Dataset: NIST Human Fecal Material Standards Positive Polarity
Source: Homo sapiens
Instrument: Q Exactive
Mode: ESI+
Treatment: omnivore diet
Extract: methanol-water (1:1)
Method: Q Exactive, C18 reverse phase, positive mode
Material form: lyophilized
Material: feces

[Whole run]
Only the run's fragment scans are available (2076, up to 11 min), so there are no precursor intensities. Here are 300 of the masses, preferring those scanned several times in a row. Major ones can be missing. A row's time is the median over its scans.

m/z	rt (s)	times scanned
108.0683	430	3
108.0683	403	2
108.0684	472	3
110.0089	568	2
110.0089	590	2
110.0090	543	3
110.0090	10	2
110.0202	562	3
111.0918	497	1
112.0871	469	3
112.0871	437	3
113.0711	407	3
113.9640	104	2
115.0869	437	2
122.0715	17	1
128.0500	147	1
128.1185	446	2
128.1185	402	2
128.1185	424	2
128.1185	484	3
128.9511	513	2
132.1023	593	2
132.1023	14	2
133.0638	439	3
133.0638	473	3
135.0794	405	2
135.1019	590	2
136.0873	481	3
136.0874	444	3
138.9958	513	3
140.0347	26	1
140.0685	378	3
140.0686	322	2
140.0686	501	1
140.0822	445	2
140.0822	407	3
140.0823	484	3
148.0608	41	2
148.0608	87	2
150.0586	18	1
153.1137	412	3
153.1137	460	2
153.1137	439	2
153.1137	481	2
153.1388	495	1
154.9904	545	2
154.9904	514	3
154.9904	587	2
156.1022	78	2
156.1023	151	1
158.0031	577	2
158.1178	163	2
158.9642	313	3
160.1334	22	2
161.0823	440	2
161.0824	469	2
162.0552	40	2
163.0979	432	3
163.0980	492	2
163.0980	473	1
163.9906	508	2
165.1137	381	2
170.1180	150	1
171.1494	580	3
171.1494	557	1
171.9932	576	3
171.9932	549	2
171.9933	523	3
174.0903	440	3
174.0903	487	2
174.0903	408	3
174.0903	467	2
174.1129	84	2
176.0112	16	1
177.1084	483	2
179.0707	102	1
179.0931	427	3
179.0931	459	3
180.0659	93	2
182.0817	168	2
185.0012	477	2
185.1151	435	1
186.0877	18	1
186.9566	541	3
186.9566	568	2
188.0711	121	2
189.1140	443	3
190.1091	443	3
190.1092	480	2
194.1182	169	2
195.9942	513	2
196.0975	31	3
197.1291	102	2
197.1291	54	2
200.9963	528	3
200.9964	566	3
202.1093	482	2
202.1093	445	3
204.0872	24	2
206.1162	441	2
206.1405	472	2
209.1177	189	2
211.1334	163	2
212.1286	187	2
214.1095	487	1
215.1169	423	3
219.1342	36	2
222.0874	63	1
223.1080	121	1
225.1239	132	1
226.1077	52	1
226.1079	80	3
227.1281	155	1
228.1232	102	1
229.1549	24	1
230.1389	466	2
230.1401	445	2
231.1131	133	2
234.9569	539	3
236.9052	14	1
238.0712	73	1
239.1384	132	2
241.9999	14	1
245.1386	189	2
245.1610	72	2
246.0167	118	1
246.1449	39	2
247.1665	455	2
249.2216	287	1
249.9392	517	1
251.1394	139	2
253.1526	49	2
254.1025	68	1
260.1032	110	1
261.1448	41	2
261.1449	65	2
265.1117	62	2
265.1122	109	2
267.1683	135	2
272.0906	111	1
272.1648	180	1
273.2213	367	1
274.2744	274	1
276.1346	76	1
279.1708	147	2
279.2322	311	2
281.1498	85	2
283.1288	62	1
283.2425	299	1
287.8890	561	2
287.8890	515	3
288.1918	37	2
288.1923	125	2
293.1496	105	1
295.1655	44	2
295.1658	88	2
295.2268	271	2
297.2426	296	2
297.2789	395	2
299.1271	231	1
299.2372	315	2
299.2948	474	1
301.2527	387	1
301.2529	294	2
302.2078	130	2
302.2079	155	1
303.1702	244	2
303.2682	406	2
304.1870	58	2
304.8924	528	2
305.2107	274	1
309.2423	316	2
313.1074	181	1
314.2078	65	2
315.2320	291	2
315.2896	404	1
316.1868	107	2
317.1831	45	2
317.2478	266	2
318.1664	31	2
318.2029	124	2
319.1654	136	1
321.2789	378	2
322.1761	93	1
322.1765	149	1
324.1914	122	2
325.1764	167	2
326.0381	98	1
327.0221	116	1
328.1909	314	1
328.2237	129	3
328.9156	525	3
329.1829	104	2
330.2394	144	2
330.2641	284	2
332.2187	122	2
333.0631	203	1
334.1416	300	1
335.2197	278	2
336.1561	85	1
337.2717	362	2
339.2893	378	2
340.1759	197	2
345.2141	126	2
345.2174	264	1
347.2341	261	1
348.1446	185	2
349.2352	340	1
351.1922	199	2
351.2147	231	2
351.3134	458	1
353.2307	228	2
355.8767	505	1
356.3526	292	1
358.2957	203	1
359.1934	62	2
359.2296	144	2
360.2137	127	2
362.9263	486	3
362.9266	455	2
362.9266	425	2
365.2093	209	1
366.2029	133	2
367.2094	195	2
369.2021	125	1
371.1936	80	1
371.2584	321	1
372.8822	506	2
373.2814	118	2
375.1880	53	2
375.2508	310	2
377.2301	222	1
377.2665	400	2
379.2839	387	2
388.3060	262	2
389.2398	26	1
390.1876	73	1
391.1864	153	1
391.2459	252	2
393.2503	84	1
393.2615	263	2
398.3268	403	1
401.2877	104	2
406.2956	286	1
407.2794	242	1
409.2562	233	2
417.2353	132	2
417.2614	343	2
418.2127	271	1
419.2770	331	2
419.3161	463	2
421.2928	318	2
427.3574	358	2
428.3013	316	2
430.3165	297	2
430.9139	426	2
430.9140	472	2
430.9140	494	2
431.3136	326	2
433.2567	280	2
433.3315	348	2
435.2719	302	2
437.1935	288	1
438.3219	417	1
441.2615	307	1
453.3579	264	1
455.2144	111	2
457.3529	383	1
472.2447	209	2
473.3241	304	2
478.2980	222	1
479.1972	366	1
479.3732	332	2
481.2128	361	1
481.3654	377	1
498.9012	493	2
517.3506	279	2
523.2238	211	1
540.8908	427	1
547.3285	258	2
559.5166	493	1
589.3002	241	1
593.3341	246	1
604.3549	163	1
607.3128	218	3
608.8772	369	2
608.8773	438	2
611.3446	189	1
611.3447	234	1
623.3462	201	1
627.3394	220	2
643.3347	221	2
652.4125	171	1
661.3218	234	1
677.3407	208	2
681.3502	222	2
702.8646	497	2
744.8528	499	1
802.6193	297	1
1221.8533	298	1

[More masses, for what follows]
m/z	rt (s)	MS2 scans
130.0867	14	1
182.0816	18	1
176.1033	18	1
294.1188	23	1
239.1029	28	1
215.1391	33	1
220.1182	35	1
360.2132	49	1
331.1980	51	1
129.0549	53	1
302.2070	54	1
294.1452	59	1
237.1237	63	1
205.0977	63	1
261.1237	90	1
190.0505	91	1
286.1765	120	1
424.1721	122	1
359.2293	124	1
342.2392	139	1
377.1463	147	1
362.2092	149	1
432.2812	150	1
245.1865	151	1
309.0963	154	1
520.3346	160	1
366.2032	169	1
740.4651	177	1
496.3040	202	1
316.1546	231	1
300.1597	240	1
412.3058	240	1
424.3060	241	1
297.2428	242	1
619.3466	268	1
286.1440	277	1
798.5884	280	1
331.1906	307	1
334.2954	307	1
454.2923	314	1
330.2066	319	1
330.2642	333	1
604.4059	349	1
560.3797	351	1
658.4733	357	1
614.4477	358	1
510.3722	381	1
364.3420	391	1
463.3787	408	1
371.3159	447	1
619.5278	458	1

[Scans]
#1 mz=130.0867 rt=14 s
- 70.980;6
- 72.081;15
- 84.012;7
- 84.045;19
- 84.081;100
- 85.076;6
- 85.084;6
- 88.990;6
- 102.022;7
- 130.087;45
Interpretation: [M+H]+ of C6H11NO2; best candidate, uncertain: Pipecolic acid, O=C(O)C1CCCCN1. Likely class: Carboxylic acids and derivatives. This scan alone may not settle the call.
Fragment ions:
  130.087 = precursor
  84.081 = C5H10N+
  84.045 = C4H6NO+
  72.081 = C4H10N+
Ranked candidates for C6H11NO2 [M+H]+:
  Pipecolic acid, O=C(O)C1CCCCN1 0.59
  something else 0.41

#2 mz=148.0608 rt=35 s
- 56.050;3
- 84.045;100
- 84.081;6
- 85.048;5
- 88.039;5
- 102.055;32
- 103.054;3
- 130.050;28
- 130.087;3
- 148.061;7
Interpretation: Neutral formula C5H9NO4 ([M+H]+); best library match glutamic acid, SMILES NC(CCC(=O)O)C(=O)O. Class: Organic acids and derivatives > Carboxylic acids and derivatives.
Fragment ions:
  148.061 = precursor
  130.050 = C5H8NO3+
  102.055 = C4H8NO2+
  84.045 = C4H6NO+
  56.050 = C3H6N+

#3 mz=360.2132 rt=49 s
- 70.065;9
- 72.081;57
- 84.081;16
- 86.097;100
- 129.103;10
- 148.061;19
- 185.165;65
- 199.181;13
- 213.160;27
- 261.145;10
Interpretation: [M+H]+ of C16H29N3O6; a weak lead is Leu-Val-Glu, CC(C)CC(N)C(=O)NC(C(=O)NC(CCC(=O)O)C(=O)O)C(C)C or something close to it. Likely class: Polypeptides.
Fragment ions:
  261.145 = C11H21N2O5+
  213.160 = C11H21N2O2+
  199.181 = C11H23N2O+
  185.165 = C10H21N2O+
  148.061 = C5H10NO4+
  129.103 = C6H13N2O+
  86.097 = C5H12N+
  84.081 = C5H10N+
  72.081 = C4H10N+
  70.065 = C4H8N+
Ranked candidates for C16H29N3O6 [M+H]+:
  Leu-Val-Glu, CC(C)CC(N)C(=O)NC(C(=O)NC(CCC(=O)O)C(=O)O)C(C)C 0.08
  Val-Leu-Glu, CC(C)CC(NC(=O)C(N)C(C)C)C(=O)NC(CCC(=O)O)C(=O)O 0.06
  something else 0.86

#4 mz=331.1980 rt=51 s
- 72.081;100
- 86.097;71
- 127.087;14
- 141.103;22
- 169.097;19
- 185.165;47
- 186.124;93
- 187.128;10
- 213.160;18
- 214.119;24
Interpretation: [M+H]+ of C14H26N4O5; a weak lead is Asn-Val-Val, CC(C)C(NC(=O)C(NC(=O)C(N)CC(N)=O)C(C)C)C(=O)O or something close to it. Likely class: Polypeptides.
Fragment ions:
  214.119 = C9H16N3O3+
  213.160 = C11H21N2O2+
  186.124 = C8H16N3O2+
  185.165 = C10H21N2O+
  169.097 = C8H13N2O2+
  141.103 = C7H13N2O+
  127.087 = C6H11N2O+
  86.097 = C5H12N+
  72.081 = C4H10N+
Ranked candidates for C14H26N4O5 [M+H]+:
  Asn-Val-Val, CC(C)C(NC(=O)C(NC(=O)C(N)CC(N)=O)C(C)C)C(=O)O 0.37
  something else 0.63

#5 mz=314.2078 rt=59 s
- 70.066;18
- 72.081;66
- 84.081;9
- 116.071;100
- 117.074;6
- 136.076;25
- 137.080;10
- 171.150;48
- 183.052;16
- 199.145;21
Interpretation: [M+H]+ of C15H27N3O4; a weak lead is Val-Val-Pro, CC(C)C(N)C(=O)NC(C(=O)N1CCCC1C(=O)O)C(C)C or something close to it. Likely class: Carboxylic acids and derivatives.
Fragment ions:
  199.145 = C10H19N2O2+
  171.150 = C9H19N2O+
  136.076 = C8H10NO+
  116.071 = C5H10NO2+
  84.081 = C5H10N+
  72.081 = C4H10N+
  70.066 = C4H8N+

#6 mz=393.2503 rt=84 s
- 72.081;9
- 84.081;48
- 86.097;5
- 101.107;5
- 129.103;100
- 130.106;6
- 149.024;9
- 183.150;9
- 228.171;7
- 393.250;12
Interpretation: Likely Val-Lys-Phe, CC(C)C(N)C(=O)NC(CCCCN)C(=O)NC(Cc1ccccc1)C(=O)O or a close isomer (C20H32N4O4, [M+H]+). Likely class: Polypeptides.
Fragment ions:
  393.250 = precursor
  228.171 = C11H22N3O2+
  183.150 = C10H19N2O+
  149.024 = C8H5O3+
  129.103 = C6H13N2O+
  101.107 = C5H13N2+
  86.097 = C5H12N+
  84.081 = C5H10N+
  72.081 = C4H10N+

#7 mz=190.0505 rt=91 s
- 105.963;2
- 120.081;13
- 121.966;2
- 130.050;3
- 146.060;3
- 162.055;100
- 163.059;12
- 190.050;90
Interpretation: [M+H]+ of C10H7NO3; best candidate, uncertain: Kynurenic acid, O=C(O)c1cc(=O)c2ccccc2[nH]1. Likely class: Quinolines and derivatives. This scan alone may not settle the call.
Fragment ions:
  190.050 = precursor
  162.055 = C9H8NO2+
Ranked candidates for C10H7NO3 [M+H]+:
  Kynurenic acid, O=C(O)c1cc(=O)c2ccccc2[nH]1 0.51
  8-hydroxy-2-quinolinecarboxylic acid, O=C(O)c1ccc2cccc(O)c2n1 0.05
  something else 0.44

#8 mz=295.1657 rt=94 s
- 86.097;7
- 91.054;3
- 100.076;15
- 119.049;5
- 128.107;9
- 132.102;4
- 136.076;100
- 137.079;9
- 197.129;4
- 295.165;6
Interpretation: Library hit: H-Tyr-Leu-OH; C15H22N2O4; [M+H]+; CC(C)CC(NC(=O)C(N)Cc1ccc(O)cc1)C(=O)O. Ambiguous: H-Tyr-Ile-OH (CCC(C)C(NC(=O)C(N)Cc1ccc(O)cc1)C(=O)O) fits too. (Organic acids and derivatives / Carboxylic acids and derivatives).
Fragment ions:
  295.165 = precursor
  136.076 = C8H10NO+
  132.102 = C6H14NO2+
  119.049 = C8H7O+
  91.054 = C7H7+
  86.097 = C5H12N+

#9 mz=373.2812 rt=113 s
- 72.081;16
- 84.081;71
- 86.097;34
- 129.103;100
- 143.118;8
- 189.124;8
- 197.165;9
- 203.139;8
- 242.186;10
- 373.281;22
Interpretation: [M+H]+ of C18H36N4O4; a weak lead is Lys-Ile-Leu, CCC(C)C(NC(=O)C(N)CCCCN)C(=O)NC(CC(C)C)C(=O)O or something close to it. Likely class: Polypeptides.
Fragment ions:
  373.281 = precursor
  242.186 = C12H24N3O2+
  203.139 = C9H19N2O3+
  197.165 = C11H21N2O+
  189.124 = C8H17N2O3+
  143.118 = C7H15N2O+
  129.103 = C6H13N2O+
  86.097 = C5H12N+
  84.081 = C5H10N+
  72.081 = C4H10N+

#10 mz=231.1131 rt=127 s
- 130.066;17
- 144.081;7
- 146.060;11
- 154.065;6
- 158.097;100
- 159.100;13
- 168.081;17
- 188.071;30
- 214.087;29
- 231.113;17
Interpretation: Level 2: Tetrahydroharman-3-carboxylic acid | C13H14N2O2 | [M+H]+ | CC1NC(C(=O)O)Cc2c1[nH]c1ccccc21. (Alkaloids and derivatives / Harmala alkaloids).
Fragment ions:
  231.113 = precursor
  214.087 = C13H12NO2+
  188.071 = C11H10NO2+
  168.081 = C12H10N+
  158.097 = C11H12N+
  154.065 = C11H8N+
  146.060 = C9H8NO+
  144.081 = C10H10N+
  130.066 = C9H8N+ indolylmethyl (quinolinium)

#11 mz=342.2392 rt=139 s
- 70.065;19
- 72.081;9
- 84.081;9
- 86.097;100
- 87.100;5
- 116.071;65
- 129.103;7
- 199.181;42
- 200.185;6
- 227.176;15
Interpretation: [M+H]+ of C17H31N3O4; a weak lead is Ile-Ile-Pro, CCC(C)C(N)C(=O)NC(C(=O)N1CCCC1C(=O)O)C(C)CC or something close to it. Likely class: Carboxylic acids and derivatives.
Fragment ions:
  227.176 = C12H23N2O2+
  199.181 = C11H23N2O+
  129.103 = C6H13N2O+
  116.071 = C5H10NO2+
  86.097 = C5H12N+
  84.081 = C5H10N+
  72.081 = C4H10N+
  70.065 = C4H8N+
Ranked candidates for C17H31N3O4 [M+H]+:
  Ile-Ile-Pro, CCC(C)C(N)C(=O)NC(C(=O)N1CCCC1C(=O)O)C(C)CC 0.25
  Ile-Leu-Pro, CCC(C)C(N)C(=O)NC(CC(C)C)C(=O)N1CCCC1C(=O)O 0.08
  Leu-Ile-Pro, CCC(C)C(NC(=O)C(N)CC(C)C)C(=O)N1CCCC1C(=O)O 0.05
  Leu-Leu-Pro, CC(C)CC(N)C(=O)NC(CC(C)C)C(=O)N1CCCC1C(=O)O 0.05
  something else 0.57

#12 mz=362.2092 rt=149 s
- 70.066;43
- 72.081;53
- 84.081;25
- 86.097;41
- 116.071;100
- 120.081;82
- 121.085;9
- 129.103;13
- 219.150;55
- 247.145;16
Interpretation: [M+H]+ of C19H27N3O4; a weak lead is Val-Phe-Pro, CC(C)C(N)C(=O)NC(Cc1ccccc1)C(=O)N1CCCC1C(=O)O or something close to it. Likely class: Carboxylic acids and derivatives.
Fragment ions:
  247.145 = C14H19N2O2+
  219.150 = C13H19N2O+
  129.103 = C6H13N2O+
  120.081 = C8H10N+
  116.071 = C5H10NO2+
  86.097 = C5H12N+
  84.081 = C5H10N+
  72.081 = C4H10N+
  70.066 = C4H8N+
Ranked candidates for C19H27N3O4 [M+H]+:
  Val-Phe-Pro, CC(C)C(N)C(=O)NC(Cc1ccccc1)C(=O)N1CCCC1C(=O)O 0.43
  something else 0.57

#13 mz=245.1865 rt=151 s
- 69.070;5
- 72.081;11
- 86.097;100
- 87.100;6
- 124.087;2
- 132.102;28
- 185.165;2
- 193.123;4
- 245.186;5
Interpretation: C12H24N2O3, seen as [M+H]+. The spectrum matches H-Leu-Ile-OH, CCC(C)C(NC(=O)C(N)CC(C)C)C(=O)O (MSI level 2). Isomers are not excluded. Class: Organic acids and derivatives / Carboxylic acids and derivatives.
Fragment ions:
  245.186 = precursor
  185.165 = C10H21N2O+
  132.102 = C6H14NO2+
  86.097 = C5H12N+
  72.081 = C4H10N+
  69.070 = C5H9+

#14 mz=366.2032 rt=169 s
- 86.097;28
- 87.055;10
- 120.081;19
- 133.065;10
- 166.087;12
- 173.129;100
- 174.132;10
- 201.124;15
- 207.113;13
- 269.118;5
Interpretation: [M+H]+ of C18H27N3O5; a weak lead is Ser-Leu-Phe, CC(C)CC(NC(=O)C(N)CO)C(=O)NC(Cc1ccccc1)C(=O)O or something close to it. Likely class: Polypeptides.
Fragment ions:
  269.118 = C17H17O3+
  207.113 = C11H15N2O2+
  201.124 = C9H17N2O3+
  173.129 = C8H17N2O2+
  166.087 = C9H12NO2+
  133.065 = C9H9O+
  120.081 = C8H10N+
  87.055 = C3H7N2O+
  86.097 = C5H12N+
Ranked candidates for C18H27N3O5 [M+H]+:
  Ser-Leu-Phe, CC(C)CC(NC(=O)C(N)CO)C(=O)NC(Cc1ccccc1)C(=O)O 0.26
  Ser-Ile-Phe, CCC(C)C(NC(=O)C(N)CO)C(=O)NC(Cc1ccccc1)C(=O)O 0.07
  something else 0.67

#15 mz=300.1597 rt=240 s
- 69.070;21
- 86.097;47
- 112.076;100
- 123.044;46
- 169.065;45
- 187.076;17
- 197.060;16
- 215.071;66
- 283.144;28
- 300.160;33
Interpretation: [M+H]+ of C18H21NO3; best candidate, uncertain: O=C(C=CC=CC=Cc1ccc(O)c(O)c1)N1CCCCC1.
Fragment ions:
  300.160 = precursor
  215.071 = C13H11O3+
  197.060 = C13H9O2+
  187.076 = C12H11O2+
  169.065 = C12H9O+
  123.044 = C7H7O2+
  112.076 = C6H10NO+
  86.097 = C5H12N+
  69.070 = C5H9+
Ranked candidates for C18H21NO3 [M+H]+:
  O=C(C=CC=CC=Cc1ccc(O)c(O)c1)N1CCCCC1 0.54
  something else 0.46

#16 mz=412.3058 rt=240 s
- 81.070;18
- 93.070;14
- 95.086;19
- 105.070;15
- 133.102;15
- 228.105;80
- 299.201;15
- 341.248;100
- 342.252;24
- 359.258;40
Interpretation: Likely Norcholic acid, CC(CC(=O)O)C1CCC2C3C(O)CC4CC(O)CCC4(C)C3CC(O)C12C or a close isomer (C23H38O5, [M+NH4]+). Likely class: Steroids and steroid derivatives.
Fragment ions:
  359.258 = C23H35O3+
  341.248 = C23H33O2+
  299.201 = C20H27O2+
  133.102 = C10H13+
  105.070 = C8H9+
  95.086 = C7H11+
  93.070 = C7H9+
  81.070 = C6H9+
Ranked candidates for C23H38O5 [M+NH4]+:
  Norcholic acid, CC(CC(=O)O)C1CCC2C3C(O)CC4CC(O)CCC4(C)C3CC(O)C12C 0.49
  CC(CCC(=O)O)C1CCC2C1C(O)CC1C2C(O)CC2CC(O)CCC21C 0.08
  CC(CCC(=O)O)C1CCC2C3C(O)CC4CC(O)CCC4C3CC(O)C12C 0.05
  Noravicholic acid, CC(CC(=O)O)C1C(O)CC2C3C(O)CC4CC(O)CCC4(C)C3CCC21C 0.04
  CC(CCC(=O)O)C1C(O)CC2C1CCC1C2C(O)CC2CC(O)CCC21C 0.04
  something else 0.30

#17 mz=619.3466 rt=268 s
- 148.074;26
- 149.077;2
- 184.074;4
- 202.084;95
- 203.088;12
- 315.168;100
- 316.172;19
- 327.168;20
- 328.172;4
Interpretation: Likely Stercobilinogen, CCC1C(=O)NC(Cc2[nH]c(Cc3[nH]c(CC4NC(=O)C(C)C4CC)c(C)c3CCC(=O)O)c(CCC(=O)O)c2C)C1C (C33H48N4O6, [M+Na]+).
Fragment ions:
  202.084 = C10H13NNaO2+
  148.074 = C7H11NNaO+
Ranked candidates for C33H48N4O6 [M+Na]+:
  Stercobilinogen, CCC1C(=O)NC(Cc2[nH]c(Cc3[nH]c(CC4NC(=O)C(C)C4CC)c(C)c3CCC(=O)O)c(CCC(=O)O)c2C)C1C 0.77
  something else 0.23

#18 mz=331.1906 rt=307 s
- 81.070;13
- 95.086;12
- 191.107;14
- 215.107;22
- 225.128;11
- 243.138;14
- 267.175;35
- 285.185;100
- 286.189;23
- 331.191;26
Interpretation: Level 3: C20H26O4 | [M+H]+ | carnosol or isomer | CC(C)c1cc2c(c(O)c1O)C13CCCC(C)(C)C1CC2OC3=O. (Prenol lipids).
Fragment ions:
  331.191 = precursor
  285.185 = C19H25O2+
  267.175 = C19H23O+
  243.138 = C16H19O2+
  225.128 = C16H17O+
  215.107 = C14H15O2+
  191.107 = C12H15O2+

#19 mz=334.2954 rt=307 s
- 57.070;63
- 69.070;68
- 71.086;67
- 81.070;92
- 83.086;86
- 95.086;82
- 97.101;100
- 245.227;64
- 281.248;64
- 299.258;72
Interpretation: Formula C18H36O4, ion [M+NH4]+. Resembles 9,10-Dihydroxystearic acid (CCCCCCCCC(O)C(O)CCCCCCCC(=O)O) but not peak for peak; possibly an isomer. Chain, branch and double-bond positions are not determined. Compound class: Fatty Acyls.
Fragment ions:
  299.258 = C18H35O3+
  281.248 = C18H33O2+
  245.227 = C18H29+
  97.101 = C7H13+
  95.086 = C7H11+
  83.086 = C6H11+
  81.070 = C6H9+
  71.086 = C5H11+
  69.070 = C5H9+
  57.070 = C4H9+

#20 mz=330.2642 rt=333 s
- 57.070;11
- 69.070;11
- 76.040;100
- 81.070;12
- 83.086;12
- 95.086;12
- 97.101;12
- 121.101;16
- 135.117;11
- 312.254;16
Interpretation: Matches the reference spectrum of 3-hydroxyhexadecanoyl glycine. Formula C18H35NO4, ion [M+H]+, structure CCCCCCCCCCCCCC(O)CC(=O)NCC(=O)O. The spectrum does not place double bonds or branches. (Organic acids and derivatives > Carboxylic acids and derivatives).
Fragment ions:
  312.254 = C18H34NO3+
  135.117 = C10H15+
  121.101 = C9H13+
  97.101 = C7H13+
  95.086 = C7H11+
  83.086 = C6H11+
  81.070 = C6H9+
  76.040 = C2H6NO2+
  69.070 = C5H9+
  57.070 = C4H9+

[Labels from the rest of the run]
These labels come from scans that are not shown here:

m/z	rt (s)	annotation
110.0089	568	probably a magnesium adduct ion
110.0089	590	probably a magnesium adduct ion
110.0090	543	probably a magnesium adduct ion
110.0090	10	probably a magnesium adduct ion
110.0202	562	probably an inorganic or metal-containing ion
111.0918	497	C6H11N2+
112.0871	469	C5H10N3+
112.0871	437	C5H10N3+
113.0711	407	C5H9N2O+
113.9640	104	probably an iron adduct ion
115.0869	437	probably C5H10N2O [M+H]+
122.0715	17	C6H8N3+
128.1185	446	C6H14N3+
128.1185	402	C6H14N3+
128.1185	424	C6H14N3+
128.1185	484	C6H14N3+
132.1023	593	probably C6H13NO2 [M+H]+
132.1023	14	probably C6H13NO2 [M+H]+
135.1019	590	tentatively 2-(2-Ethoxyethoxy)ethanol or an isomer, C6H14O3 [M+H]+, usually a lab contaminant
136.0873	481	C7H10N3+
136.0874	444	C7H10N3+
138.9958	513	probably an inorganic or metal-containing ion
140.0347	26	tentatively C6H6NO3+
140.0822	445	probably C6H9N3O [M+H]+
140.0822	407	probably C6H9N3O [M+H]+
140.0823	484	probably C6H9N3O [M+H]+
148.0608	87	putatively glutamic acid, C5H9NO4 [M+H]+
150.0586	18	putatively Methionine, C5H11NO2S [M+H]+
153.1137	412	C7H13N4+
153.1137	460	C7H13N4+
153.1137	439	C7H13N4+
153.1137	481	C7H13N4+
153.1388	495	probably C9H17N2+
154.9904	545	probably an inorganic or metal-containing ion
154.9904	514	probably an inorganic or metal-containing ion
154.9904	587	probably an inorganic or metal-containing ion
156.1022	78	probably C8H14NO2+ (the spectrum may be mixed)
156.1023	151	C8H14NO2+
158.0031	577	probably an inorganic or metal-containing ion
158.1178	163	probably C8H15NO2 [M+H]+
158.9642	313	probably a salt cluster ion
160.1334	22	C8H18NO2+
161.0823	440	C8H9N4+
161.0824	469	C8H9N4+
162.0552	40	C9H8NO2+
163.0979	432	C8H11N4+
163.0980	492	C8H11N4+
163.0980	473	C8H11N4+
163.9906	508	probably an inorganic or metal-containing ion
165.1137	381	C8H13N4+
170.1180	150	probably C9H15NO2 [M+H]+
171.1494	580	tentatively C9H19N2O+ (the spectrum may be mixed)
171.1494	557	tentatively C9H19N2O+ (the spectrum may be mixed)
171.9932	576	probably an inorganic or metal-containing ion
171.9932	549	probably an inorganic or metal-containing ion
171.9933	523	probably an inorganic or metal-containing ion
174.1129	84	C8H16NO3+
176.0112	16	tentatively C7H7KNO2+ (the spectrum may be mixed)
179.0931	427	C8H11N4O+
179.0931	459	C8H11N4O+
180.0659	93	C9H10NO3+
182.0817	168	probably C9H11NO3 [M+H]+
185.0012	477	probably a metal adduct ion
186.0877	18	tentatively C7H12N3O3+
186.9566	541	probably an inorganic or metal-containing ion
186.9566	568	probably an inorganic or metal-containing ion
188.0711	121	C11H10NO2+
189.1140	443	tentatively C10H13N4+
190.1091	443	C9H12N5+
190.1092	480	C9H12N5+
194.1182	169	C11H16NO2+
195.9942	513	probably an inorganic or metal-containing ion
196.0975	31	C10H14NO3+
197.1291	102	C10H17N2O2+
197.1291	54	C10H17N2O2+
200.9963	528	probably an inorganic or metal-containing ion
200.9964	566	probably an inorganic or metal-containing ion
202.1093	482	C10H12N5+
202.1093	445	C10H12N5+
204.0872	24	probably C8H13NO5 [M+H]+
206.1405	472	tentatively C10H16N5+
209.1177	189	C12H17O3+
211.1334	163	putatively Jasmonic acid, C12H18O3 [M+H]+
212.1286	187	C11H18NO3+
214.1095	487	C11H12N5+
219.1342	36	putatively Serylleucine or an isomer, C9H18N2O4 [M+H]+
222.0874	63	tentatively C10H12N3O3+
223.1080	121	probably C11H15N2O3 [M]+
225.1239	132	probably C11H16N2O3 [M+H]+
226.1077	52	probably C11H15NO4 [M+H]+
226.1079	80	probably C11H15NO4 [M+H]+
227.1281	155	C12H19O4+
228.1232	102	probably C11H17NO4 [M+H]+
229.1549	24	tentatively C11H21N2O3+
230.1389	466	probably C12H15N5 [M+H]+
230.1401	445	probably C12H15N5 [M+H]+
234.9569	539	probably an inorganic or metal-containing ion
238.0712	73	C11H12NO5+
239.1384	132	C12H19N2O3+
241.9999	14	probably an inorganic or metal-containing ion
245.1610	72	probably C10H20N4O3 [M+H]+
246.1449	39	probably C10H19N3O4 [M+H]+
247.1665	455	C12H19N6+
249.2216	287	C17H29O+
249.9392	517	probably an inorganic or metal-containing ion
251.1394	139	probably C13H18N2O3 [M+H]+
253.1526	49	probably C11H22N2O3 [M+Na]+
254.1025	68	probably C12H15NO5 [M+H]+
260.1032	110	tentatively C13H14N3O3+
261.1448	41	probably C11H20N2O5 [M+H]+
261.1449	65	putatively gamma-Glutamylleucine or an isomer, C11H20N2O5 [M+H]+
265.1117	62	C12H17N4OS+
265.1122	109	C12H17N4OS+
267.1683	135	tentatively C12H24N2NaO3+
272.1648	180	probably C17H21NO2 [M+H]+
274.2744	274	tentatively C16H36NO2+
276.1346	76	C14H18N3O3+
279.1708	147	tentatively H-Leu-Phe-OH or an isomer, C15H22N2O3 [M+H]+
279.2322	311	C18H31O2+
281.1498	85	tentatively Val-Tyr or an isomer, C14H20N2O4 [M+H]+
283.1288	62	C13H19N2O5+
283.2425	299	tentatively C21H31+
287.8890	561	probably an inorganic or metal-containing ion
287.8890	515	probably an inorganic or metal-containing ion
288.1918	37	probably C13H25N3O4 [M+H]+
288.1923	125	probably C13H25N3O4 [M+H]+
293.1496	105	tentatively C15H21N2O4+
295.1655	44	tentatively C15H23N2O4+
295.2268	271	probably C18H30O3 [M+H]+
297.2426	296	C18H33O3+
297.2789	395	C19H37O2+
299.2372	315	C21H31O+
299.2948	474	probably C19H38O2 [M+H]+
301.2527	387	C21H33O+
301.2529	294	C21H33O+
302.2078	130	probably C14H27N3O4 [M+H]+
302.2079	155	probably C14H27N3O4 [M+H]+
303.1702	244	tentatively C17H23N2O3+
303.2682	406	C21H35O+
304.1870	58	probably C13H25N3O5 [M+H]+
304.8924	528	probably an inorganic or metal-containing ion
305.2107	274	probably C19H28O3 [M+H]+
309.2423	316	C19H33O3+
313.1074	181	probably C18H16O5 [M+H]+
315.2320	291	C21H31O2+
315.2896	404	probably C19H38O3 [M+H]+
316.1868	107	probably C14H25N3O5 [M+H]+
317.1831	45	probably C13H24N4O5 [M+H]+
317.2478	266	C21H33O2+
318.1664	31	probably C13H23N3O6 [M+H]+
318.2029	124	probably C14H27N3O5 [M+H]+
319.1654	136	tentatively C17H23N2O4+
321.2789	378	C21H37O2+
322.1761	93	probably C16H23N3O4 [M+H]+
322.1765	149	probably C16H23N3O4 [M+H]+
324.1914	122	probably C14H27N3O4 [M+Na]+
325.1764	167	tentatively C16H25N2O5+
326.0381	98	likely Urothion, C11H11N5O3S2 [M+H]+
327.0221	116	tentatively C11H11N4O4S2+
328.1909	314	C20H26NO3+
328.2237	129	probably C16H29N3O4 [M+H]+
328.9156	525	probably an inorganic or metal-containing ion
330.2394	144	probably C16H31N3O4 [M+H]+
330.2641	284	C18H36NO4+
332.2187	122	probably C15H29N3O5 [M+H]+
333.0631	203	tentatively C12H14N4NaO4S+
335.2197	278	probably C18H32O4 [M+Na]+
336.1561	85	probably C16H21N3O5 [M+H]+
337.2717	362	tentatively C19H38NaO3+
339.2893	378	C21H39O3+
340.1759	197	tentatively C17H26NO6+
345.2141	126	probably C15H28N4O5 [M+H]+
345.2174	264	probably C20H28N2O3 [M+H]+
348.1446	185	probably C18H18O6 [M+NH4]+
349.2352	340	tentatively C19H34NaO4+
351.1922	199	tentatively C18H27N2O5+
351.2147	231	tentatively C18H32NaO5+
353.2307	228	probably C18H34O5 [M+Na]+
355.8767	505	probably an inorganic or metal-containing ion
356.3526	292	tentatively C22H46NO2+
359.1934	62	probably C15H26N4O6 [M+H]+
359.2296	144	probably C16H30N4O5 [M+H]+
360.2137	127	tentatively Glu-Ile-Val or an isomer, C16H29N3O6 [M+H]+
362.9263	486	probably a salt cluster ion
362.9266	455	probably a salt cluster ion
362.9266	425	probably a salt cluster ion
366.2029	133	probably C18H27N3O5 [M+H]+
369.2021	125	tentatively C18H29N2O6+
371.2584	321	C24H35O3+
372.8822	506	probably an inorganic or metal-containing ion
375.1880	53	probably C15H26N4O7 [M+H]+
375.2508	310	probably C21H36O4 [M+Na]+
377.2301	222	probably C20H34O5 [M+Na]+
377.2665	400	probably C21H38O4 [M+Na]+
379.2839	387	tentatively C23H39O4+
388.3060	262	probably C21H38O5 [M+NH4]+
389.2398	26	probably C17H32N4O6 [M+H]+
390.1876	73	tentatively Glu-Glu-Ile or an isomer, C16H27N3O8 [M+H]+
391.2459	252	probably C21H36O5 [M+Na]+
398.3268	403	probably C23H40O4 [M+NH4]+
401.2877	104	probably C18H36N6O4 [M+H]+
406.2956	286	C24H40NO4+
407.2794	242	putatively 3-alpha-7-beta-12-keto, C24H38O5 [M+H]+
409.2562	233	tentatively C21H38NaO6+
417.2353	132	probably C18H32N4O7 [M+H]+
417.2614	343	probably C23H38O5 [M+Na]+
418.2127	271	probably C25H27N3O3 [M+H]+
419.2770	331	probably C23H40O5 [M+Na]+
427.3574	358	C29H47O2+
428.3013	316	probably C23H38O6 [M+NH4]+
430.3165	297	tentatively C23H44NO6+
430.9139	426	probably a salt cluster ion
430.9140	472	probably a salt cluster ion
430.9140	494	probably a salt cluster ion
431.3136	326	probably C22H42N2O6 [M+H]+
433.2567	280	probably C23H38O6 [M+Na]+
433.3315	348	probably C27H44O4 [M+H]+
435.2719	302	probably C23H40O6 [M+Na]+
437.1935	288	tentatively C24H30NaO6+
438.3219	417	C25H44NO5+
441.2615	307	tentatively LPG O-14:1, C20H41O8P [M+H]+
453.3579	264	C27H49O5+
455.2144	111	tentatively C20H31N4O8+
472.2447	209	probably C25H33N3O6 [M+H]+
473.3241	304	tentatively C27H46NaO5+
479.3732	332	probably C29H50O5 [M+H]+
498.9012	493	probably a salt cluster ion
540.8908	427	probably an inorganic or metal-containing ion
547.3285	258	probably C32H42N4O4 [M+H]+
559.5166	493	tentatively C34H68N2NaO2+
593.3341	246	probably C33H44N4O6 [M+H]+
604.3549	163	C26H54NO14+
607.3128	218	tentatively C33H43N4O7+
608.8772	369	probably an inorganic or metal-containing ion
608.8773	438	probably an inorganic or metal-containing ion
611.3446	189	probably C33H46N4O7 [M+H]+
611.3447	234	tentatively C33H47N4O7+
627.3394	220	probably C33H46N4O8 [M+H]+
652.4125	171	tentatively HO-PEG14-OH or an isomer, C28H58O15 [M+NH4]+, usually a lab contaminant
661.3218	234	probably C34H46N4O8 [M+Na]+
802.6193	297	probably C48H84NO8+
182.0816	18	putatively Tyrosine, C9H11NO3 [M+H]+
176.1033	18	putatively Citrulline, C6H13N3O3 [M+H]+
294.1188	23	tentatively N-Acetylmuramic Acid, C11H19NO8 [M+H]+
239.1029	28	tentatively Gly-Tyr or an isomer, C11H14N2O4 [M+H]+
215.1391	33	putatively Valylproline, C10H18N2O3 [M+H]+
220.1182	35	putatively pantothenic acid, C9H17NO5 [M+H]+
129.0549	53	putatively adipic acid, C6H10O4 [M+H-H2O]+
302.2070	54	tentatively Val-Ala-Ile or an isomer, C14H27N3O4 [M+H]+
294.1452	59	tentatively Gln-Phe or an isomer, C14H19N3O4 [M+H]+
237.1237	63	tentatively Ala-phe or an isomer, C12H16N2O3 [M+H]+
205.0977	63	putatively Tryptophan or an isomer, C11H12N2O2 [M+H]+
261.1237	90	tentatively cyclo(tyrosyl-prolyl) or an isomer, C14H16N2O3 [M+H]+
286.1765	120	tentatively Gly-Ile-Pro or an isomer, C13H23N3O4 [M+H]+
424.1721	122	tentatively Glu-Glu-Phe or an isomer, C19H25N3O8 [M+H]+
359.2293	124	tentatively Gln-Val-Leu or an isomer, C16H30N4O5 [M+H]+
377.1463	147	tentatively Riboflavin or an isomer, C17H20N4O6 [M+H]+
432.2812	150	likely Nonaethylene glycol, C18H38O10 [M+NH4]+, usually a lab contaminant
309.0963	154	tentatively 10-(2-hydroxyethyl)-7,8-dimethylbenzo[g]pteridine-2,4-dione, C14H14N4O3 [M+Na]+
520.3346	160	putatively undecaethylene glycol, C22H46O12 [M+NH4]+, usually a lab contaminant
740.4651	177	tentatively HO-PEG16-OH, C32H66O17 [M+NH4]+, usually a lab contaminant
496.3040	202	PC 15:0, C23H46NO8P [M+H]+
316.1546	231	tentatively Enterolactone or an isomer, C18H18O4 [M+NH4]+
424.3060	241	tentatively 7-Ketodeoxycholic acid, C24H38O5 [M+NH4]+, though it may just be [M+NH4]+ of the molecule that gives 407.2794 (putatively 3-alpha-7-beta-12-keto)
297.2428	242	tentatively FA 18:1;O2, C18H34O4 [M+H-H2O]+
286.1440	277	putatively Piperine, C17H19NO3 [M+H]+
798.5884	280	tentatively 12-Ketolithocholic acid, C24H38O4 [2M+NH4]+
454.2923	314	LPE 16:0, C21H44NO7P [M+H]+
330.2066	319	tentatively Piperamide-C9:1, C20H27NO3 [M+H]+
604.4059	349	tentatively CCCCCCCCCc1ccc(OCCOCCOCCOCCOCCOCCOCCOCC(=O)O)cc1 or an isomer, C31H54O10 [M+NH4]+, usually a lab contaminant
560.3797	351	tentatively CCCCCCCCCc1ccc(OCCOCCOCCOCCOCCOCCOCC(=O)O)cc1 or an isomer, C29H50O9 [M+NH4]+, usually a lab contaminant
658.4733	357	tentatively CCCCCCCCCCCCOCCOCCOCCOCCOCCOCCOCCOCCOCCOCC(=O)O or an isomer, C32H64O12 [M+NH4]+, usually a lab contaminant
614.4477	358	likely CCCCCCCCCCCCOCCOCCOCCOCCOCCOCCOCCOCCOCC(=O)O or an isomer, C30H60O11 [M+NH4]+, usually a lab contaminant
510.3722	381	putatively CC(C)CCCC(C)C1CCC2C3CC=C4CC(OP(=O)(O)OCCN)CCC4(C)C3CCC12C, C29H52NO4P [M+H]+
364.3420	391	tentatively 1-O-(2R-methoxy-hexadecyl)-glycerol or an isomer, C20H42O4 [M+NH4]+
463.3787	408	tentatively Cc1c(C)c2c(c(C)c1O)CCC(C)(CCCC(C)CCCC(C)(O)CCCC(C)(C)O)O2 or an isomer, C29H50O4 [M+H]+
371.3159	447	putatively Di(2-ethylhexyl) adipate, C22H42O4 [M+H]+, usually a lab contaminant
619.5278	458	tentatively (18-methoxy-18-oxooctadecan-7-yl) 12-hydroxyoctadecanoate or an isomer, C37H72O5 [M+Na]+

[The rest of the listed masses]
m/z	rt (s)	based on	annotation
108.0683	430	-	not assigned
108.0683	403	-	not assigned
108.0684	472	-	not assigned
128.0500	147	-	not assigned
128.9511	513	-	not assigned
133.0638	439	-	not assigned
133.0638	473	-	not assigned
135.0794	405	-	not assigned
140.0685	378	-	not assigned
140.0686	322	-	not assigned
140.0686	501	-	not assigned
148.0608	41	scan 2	putatively glutamic acid, C5H9NO4 [M+H]+
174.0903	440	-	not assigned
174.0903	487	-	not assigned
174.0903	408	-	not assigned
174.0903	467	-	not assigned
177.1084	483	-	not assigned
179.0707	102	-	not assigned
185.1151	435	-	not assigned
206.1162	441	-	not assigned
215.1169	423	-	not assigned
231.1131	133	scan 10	putatively Tetrahydroharman-3-carboxylic acid, C13H14N2O2 [M+H]+
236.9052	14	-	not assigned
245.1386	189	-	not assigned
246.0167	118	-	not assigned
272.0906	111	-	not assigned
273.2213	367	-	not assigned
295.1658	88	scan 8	putatively H-Tyr-Leu-OH or an isomer, C15H22N2O4 [M+H]+
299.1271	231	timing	probably [M+H]+ of the molecule that gives 316.1546 (tentatively Enterolactone or an isomer)
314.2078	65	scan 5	tentatively Val-Val-Pro or an isomer, C15H27N3O4 [M+H]+
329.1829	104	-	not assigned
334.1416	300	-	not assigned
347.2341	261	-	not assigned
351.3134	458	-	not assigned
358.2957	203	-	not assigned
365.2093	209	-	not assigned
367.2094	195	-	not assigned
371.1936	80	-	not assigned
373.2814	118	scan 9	tentatively Lys-Ile-Leu or an isomer, C18H36N4O4 [M+H]+
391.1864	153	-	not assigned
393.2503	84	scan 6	likely Val-Lys-Phe or an isomer, C20H32N4O4 [M+H]+
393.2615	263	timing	probably [M+Na]+ of the molecule that gives 388.3060 (C21H38O5)
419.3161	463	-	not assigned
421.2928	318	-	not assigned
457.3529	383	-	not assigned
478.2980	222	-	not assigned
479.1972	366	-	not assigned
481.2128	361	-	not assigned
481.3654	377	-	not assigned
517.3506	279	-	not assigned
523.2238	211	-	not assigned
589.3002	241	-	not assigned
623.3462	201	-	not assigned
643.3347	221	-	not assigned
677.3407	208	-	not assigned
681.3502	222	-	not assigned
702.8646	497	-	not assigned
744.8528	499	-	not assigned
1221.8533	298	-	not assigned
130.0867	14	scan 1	tentatively Pipecolic acid, C6H11NO2 [M+H]+
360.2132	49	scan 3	tentatively Leu-Val-Glu or an isomer, C16H29N3O6 [M+H]+
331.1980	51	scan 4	tentatively Asn-Val-Val or an isomer, C14H26N4O5 [M+H]+
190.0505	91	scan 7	tentatively Kynurenic acid, C10H7NO3 [M+H]+
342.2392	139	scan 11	tentatively Ile-Ile-Pro or an isomer, C17H31N3O4 [M+H]+
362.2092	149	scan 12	tentatively Val-Phe-Pro or an isomer, C19H27N3O4 [M+H]+
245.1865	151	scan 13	putatively H-Leu-Ile-OH or an isomer, C12H24N2O3 [M+H]+
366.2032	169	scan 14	tentatively Ser-Leu-Phe or an isomer, C18H27N3O5 [M+H]+
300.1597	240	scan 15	tentatively O=C(C=CC=CC=Cc1ccc(O)c(O)c1)N1CCCCC1, C18H21NO3 [M+H]+
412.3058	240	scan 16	likely Norcholic acid or an isomer, C23H38O5 [M+NH4]+
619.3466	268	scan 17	likely Stercobilinogen, C33H48N4O6 [M+Na]+
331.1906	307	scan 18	tentatively carnosol or an isomer, C20H26O4 [M+H]+
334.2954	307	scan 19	tentatively 9,10-Dihydroxystearic acid or an isomer, C18H36O4 [M+NH4]+
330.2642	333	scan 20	putatively 3-hydroxyhexadecanoyl glycine or an isomer, C18H35NO4 [M+H]+

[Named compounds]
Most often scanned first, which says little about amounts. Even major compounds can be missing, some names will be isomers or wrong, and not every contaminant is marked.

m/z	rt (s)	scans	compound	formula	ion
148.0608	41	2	putatively glutamic acid	C5H9NO4	[M+H]+
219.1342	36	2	putatively Serylleucine or an isomer	C9H18N2O4	[M+H]+
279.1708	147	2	tentatively H-Leu-Phe-OH or an isomer	C15H22N2O3	[M+H]+
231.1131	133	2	putatively Tetrahydroharman-3-carboxylic acid	C13H14N2O2	[M+H]+
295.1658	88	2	putatively H-Tyr-Leu-OH or an isomer	C15H22N2O4	[M+H]+
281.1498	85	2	tentatively Val-Tyr or an isomer	C14H20N2O4	[M+H]+
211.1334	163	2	putatively Jasmonic acid	C12H18O3	[M+H]+
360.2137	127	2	tentatively Glu-Ile-Val or an isomer	C16H29N3O6	[M+H]+
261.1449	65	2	putatively gamma-Glutamylleucine or an isomer	C11H20N2O5	[M+H]+
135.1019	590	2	tentatively 2-(2-Ethoxyethoxy)ethanol or an isomer, usually a lab contaminant	C6H14O3	[M+H]+
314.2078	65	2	tentatively Val-Val-Pro or an isomer	C15H27N3O4	[M+H]+
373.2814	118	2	tentatively Lys-Ile-Leu or an isomer	C18H36N4O4	[M+H]+
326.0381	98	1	likely Urothion	C11H11N5O3S2	[M+H]+
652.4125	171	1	tentatively HO-PEG14-OH or an isomer, usually a lab contaminant	C28H58O15	[M+NH4]+
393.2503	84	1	likely Val-Lys-Phe or an isomer	C20H32N4O4	[M+H]+
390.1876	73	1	tentatively Glu-Glu-Ile or an isomer	C16H27N3O8	[M+H]+
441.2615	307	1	tentatively LPG O-14:1	C20H41O8P	[M+H]+
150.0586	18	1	putatively Methionine	C5H11NO2S	[M+H]+
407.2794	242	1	putatively 3-alpha-7-beta-12-keto	C24H38O5	[M+H]+
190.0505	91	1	tentatively Kynurenic acid	C10H7NO3	[M+H]+
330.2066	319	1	tentatively Piperamide-C9:1	C20H27NO3	[M+H]+
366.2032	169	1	tentatively Ser-Leu-Phe or an isomer	C18H27N3O5	[M+H]+
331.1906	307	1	tentatively carnosol or an isomer	C20H26O4	[M+H]+
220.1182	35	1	putatively pantothenic acid	C9H17NO5	[M+H]+
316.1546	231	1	tentatively Enterolactone or an isomer	C18H18O4	[M+NH4]+
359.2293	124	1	tentatively Gln-Val-Leu or an isomer	C16H30N4O5	[M+H]+
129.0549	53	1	putatively adipic acid	C6H10O4	[M+H-H2O]+
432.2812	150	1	likely Nonaethylene glycol, usually a lab contaminant	C18H38O10	[M+NH4]+
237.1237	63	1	tentatively Ala-phe or an isomer	C12H16N2O3	[M+H]+
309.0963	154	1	tentatively 10-(2-hydroxyethyl)-7,8-dimethylbenzo[g]pteridine-2,4-dione	C14H14N4O3	[M+Na]+
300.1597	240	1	tentatively O=C(C=CC=CC=Cc1ccc(O)c(O)c1)N1CCCCC1	C18H21NO3	[M+H]+
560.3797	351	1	tentatively CCCCCCCCCc1ccc(OCCOCCOCCOCCOCCOCCOCC(=O)O)cc1 or an isomer, usually a lab contaminant	C29H50O9	[M+NH4]+
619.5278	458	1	tentatively (18-methoxy-18-oxooctadecan-7-yl) 12-hydroxyoctadecanoate or an isomer	C37H72O5	[M+Na]+
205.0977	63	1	putatively Tryptophan or an isomer	C11H12N2O2	[M+H]+
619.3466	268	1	likely Stercobilinogen	C33H48N4O6	[M+Na]+
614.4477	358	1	likely CCCCCCCCCCCCOCCOCCOCCOCCOCCOCCOCCOCCOCC(=O)O or an isomer, usually a lab contaminant	C30H60O11	[M+NH4]+
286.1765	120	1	tentatively Gly-Ile-Pro or an isomer	C13H23N3O4	[M+H]+
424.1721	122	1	tentatively Glu-Glu-Phe or an isomer	C19H25N3O8	[M+H]+
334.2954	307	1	tentatively 9,10-Dihydroxystearic acid or an isomer	C18H36O4	[M+NH4]+
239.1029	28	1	tentatively Gly-Tyr or an isomer	C11H14N2O4	[M+H]+
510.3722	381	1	putatively CC(C)CCCC(C)C1CCC2C3CC=C4CC(OP(=O)(O)OCCN)CCC4(C)C3CCC12C	C29H52NO4P	[M+H]+
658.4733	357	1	tentatively CCCCCCCCCCCCOCCOCCOCCOCCOCCOCCOCCOCCOCCOCC(=O)O or an isomer, usually a lab contaminant	C32H64O12	[M+NH4]+
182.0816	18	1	putatively Tyrosine	C9H11NO3	[M+H]+
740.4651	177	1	tentatively HO-PEG16-OH, usually a lab contaminant	C32H66O17	[M+NH4]+
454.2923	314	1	LPE 16:0	C21H44NO7P	[M+H]+
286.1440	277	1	putatively Piperine	C17H19NO3	[M+H]+
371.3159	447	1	putatively Di(2-ethylhexyl) adipate, usually a lab contaminant	C22H42O4	[M+H]+
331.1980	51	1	tentatively Asn-Val-Val or an isomer	C14H26N4O5	[M+H]+
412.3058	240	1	likely Norcholic acid or an isomer	C23H38O5	[M+NH4]+
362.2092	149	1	tentatively Val-Phe-Pro or an isomer	C19H27N3O4	[M+H]+
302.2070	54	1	tentatively Val-Ala-Ile or an isomer	C14H27N3O4	[M+H]+
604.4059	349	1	tentatively CCCCCCCCCc1ccc(OCCOCCOCCOCCOCCOCCOCCOCC(=O)O)cc1 or an isomer, usually a lab contaminant	C31H54O10	[M+NH4]+
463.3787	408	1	tentatively Cc1c(C)c2c(c(C)c1O)CCC(C)(CCCC(C)CCCC(C)(O)CCCC(C)(C)O)O2 or an isomer	C29H50O4	[M+H]+
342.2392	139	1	tentatively Ile-Ile-Pro or an isomer	C17H31N3O4	[M+H]+
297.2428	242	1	tentatively FA 18:1;O2	C18H34O4	[M+H-H2O]+
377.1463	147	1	tentatively Riboflavin or an isomer	C17H20N4O6	[M+H]+
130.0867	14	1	tentatively Pipecolic acid	C6H11NO2	[M+H]+
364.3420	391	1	tentatively 1-O-(2R-methoxy-hexadecyl)-glycerol or an isomer	C20H42O4	[M+NH4]+
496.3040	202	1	PC 15:0	C23H46NO8P	[M+H]+
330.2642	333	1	putatively 3-hydroxyhexadecanoyl glycine or an isomer	C18H35NO4	[M+H]+
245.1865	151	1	putatively H-Leu-Ile-OH or an isomer	C12H24N2O3	[M+H]+
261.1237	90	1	tentatively cyclo(tyrosyl-prolyl) or an isomer	C14H16N2O3	[M+H]+
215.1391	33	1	putatively Valylproline	C10H18N2O3	[M+H]+
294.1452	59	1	tentatively Gln-Phe or an isomer	C14H19N3O4	[M+H]+
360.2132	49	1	tentatively Leu-Val-Glu or an isomer	C16H29N3O6	[M+H]+
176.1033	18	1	putatively Citrulline	C6H13N3O3	[M+H]+
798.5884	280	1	tentatively 12-Ketolithocholic acid	C24H38O4	[2M+NH4]+
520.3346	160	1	putatively undecaethylene glycol, usually a lab contaminant	C22H46O12	[M+NH4]+
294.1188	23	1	tentatively N-Acetylmuramic Acid	C11H19NO8	[M+H]+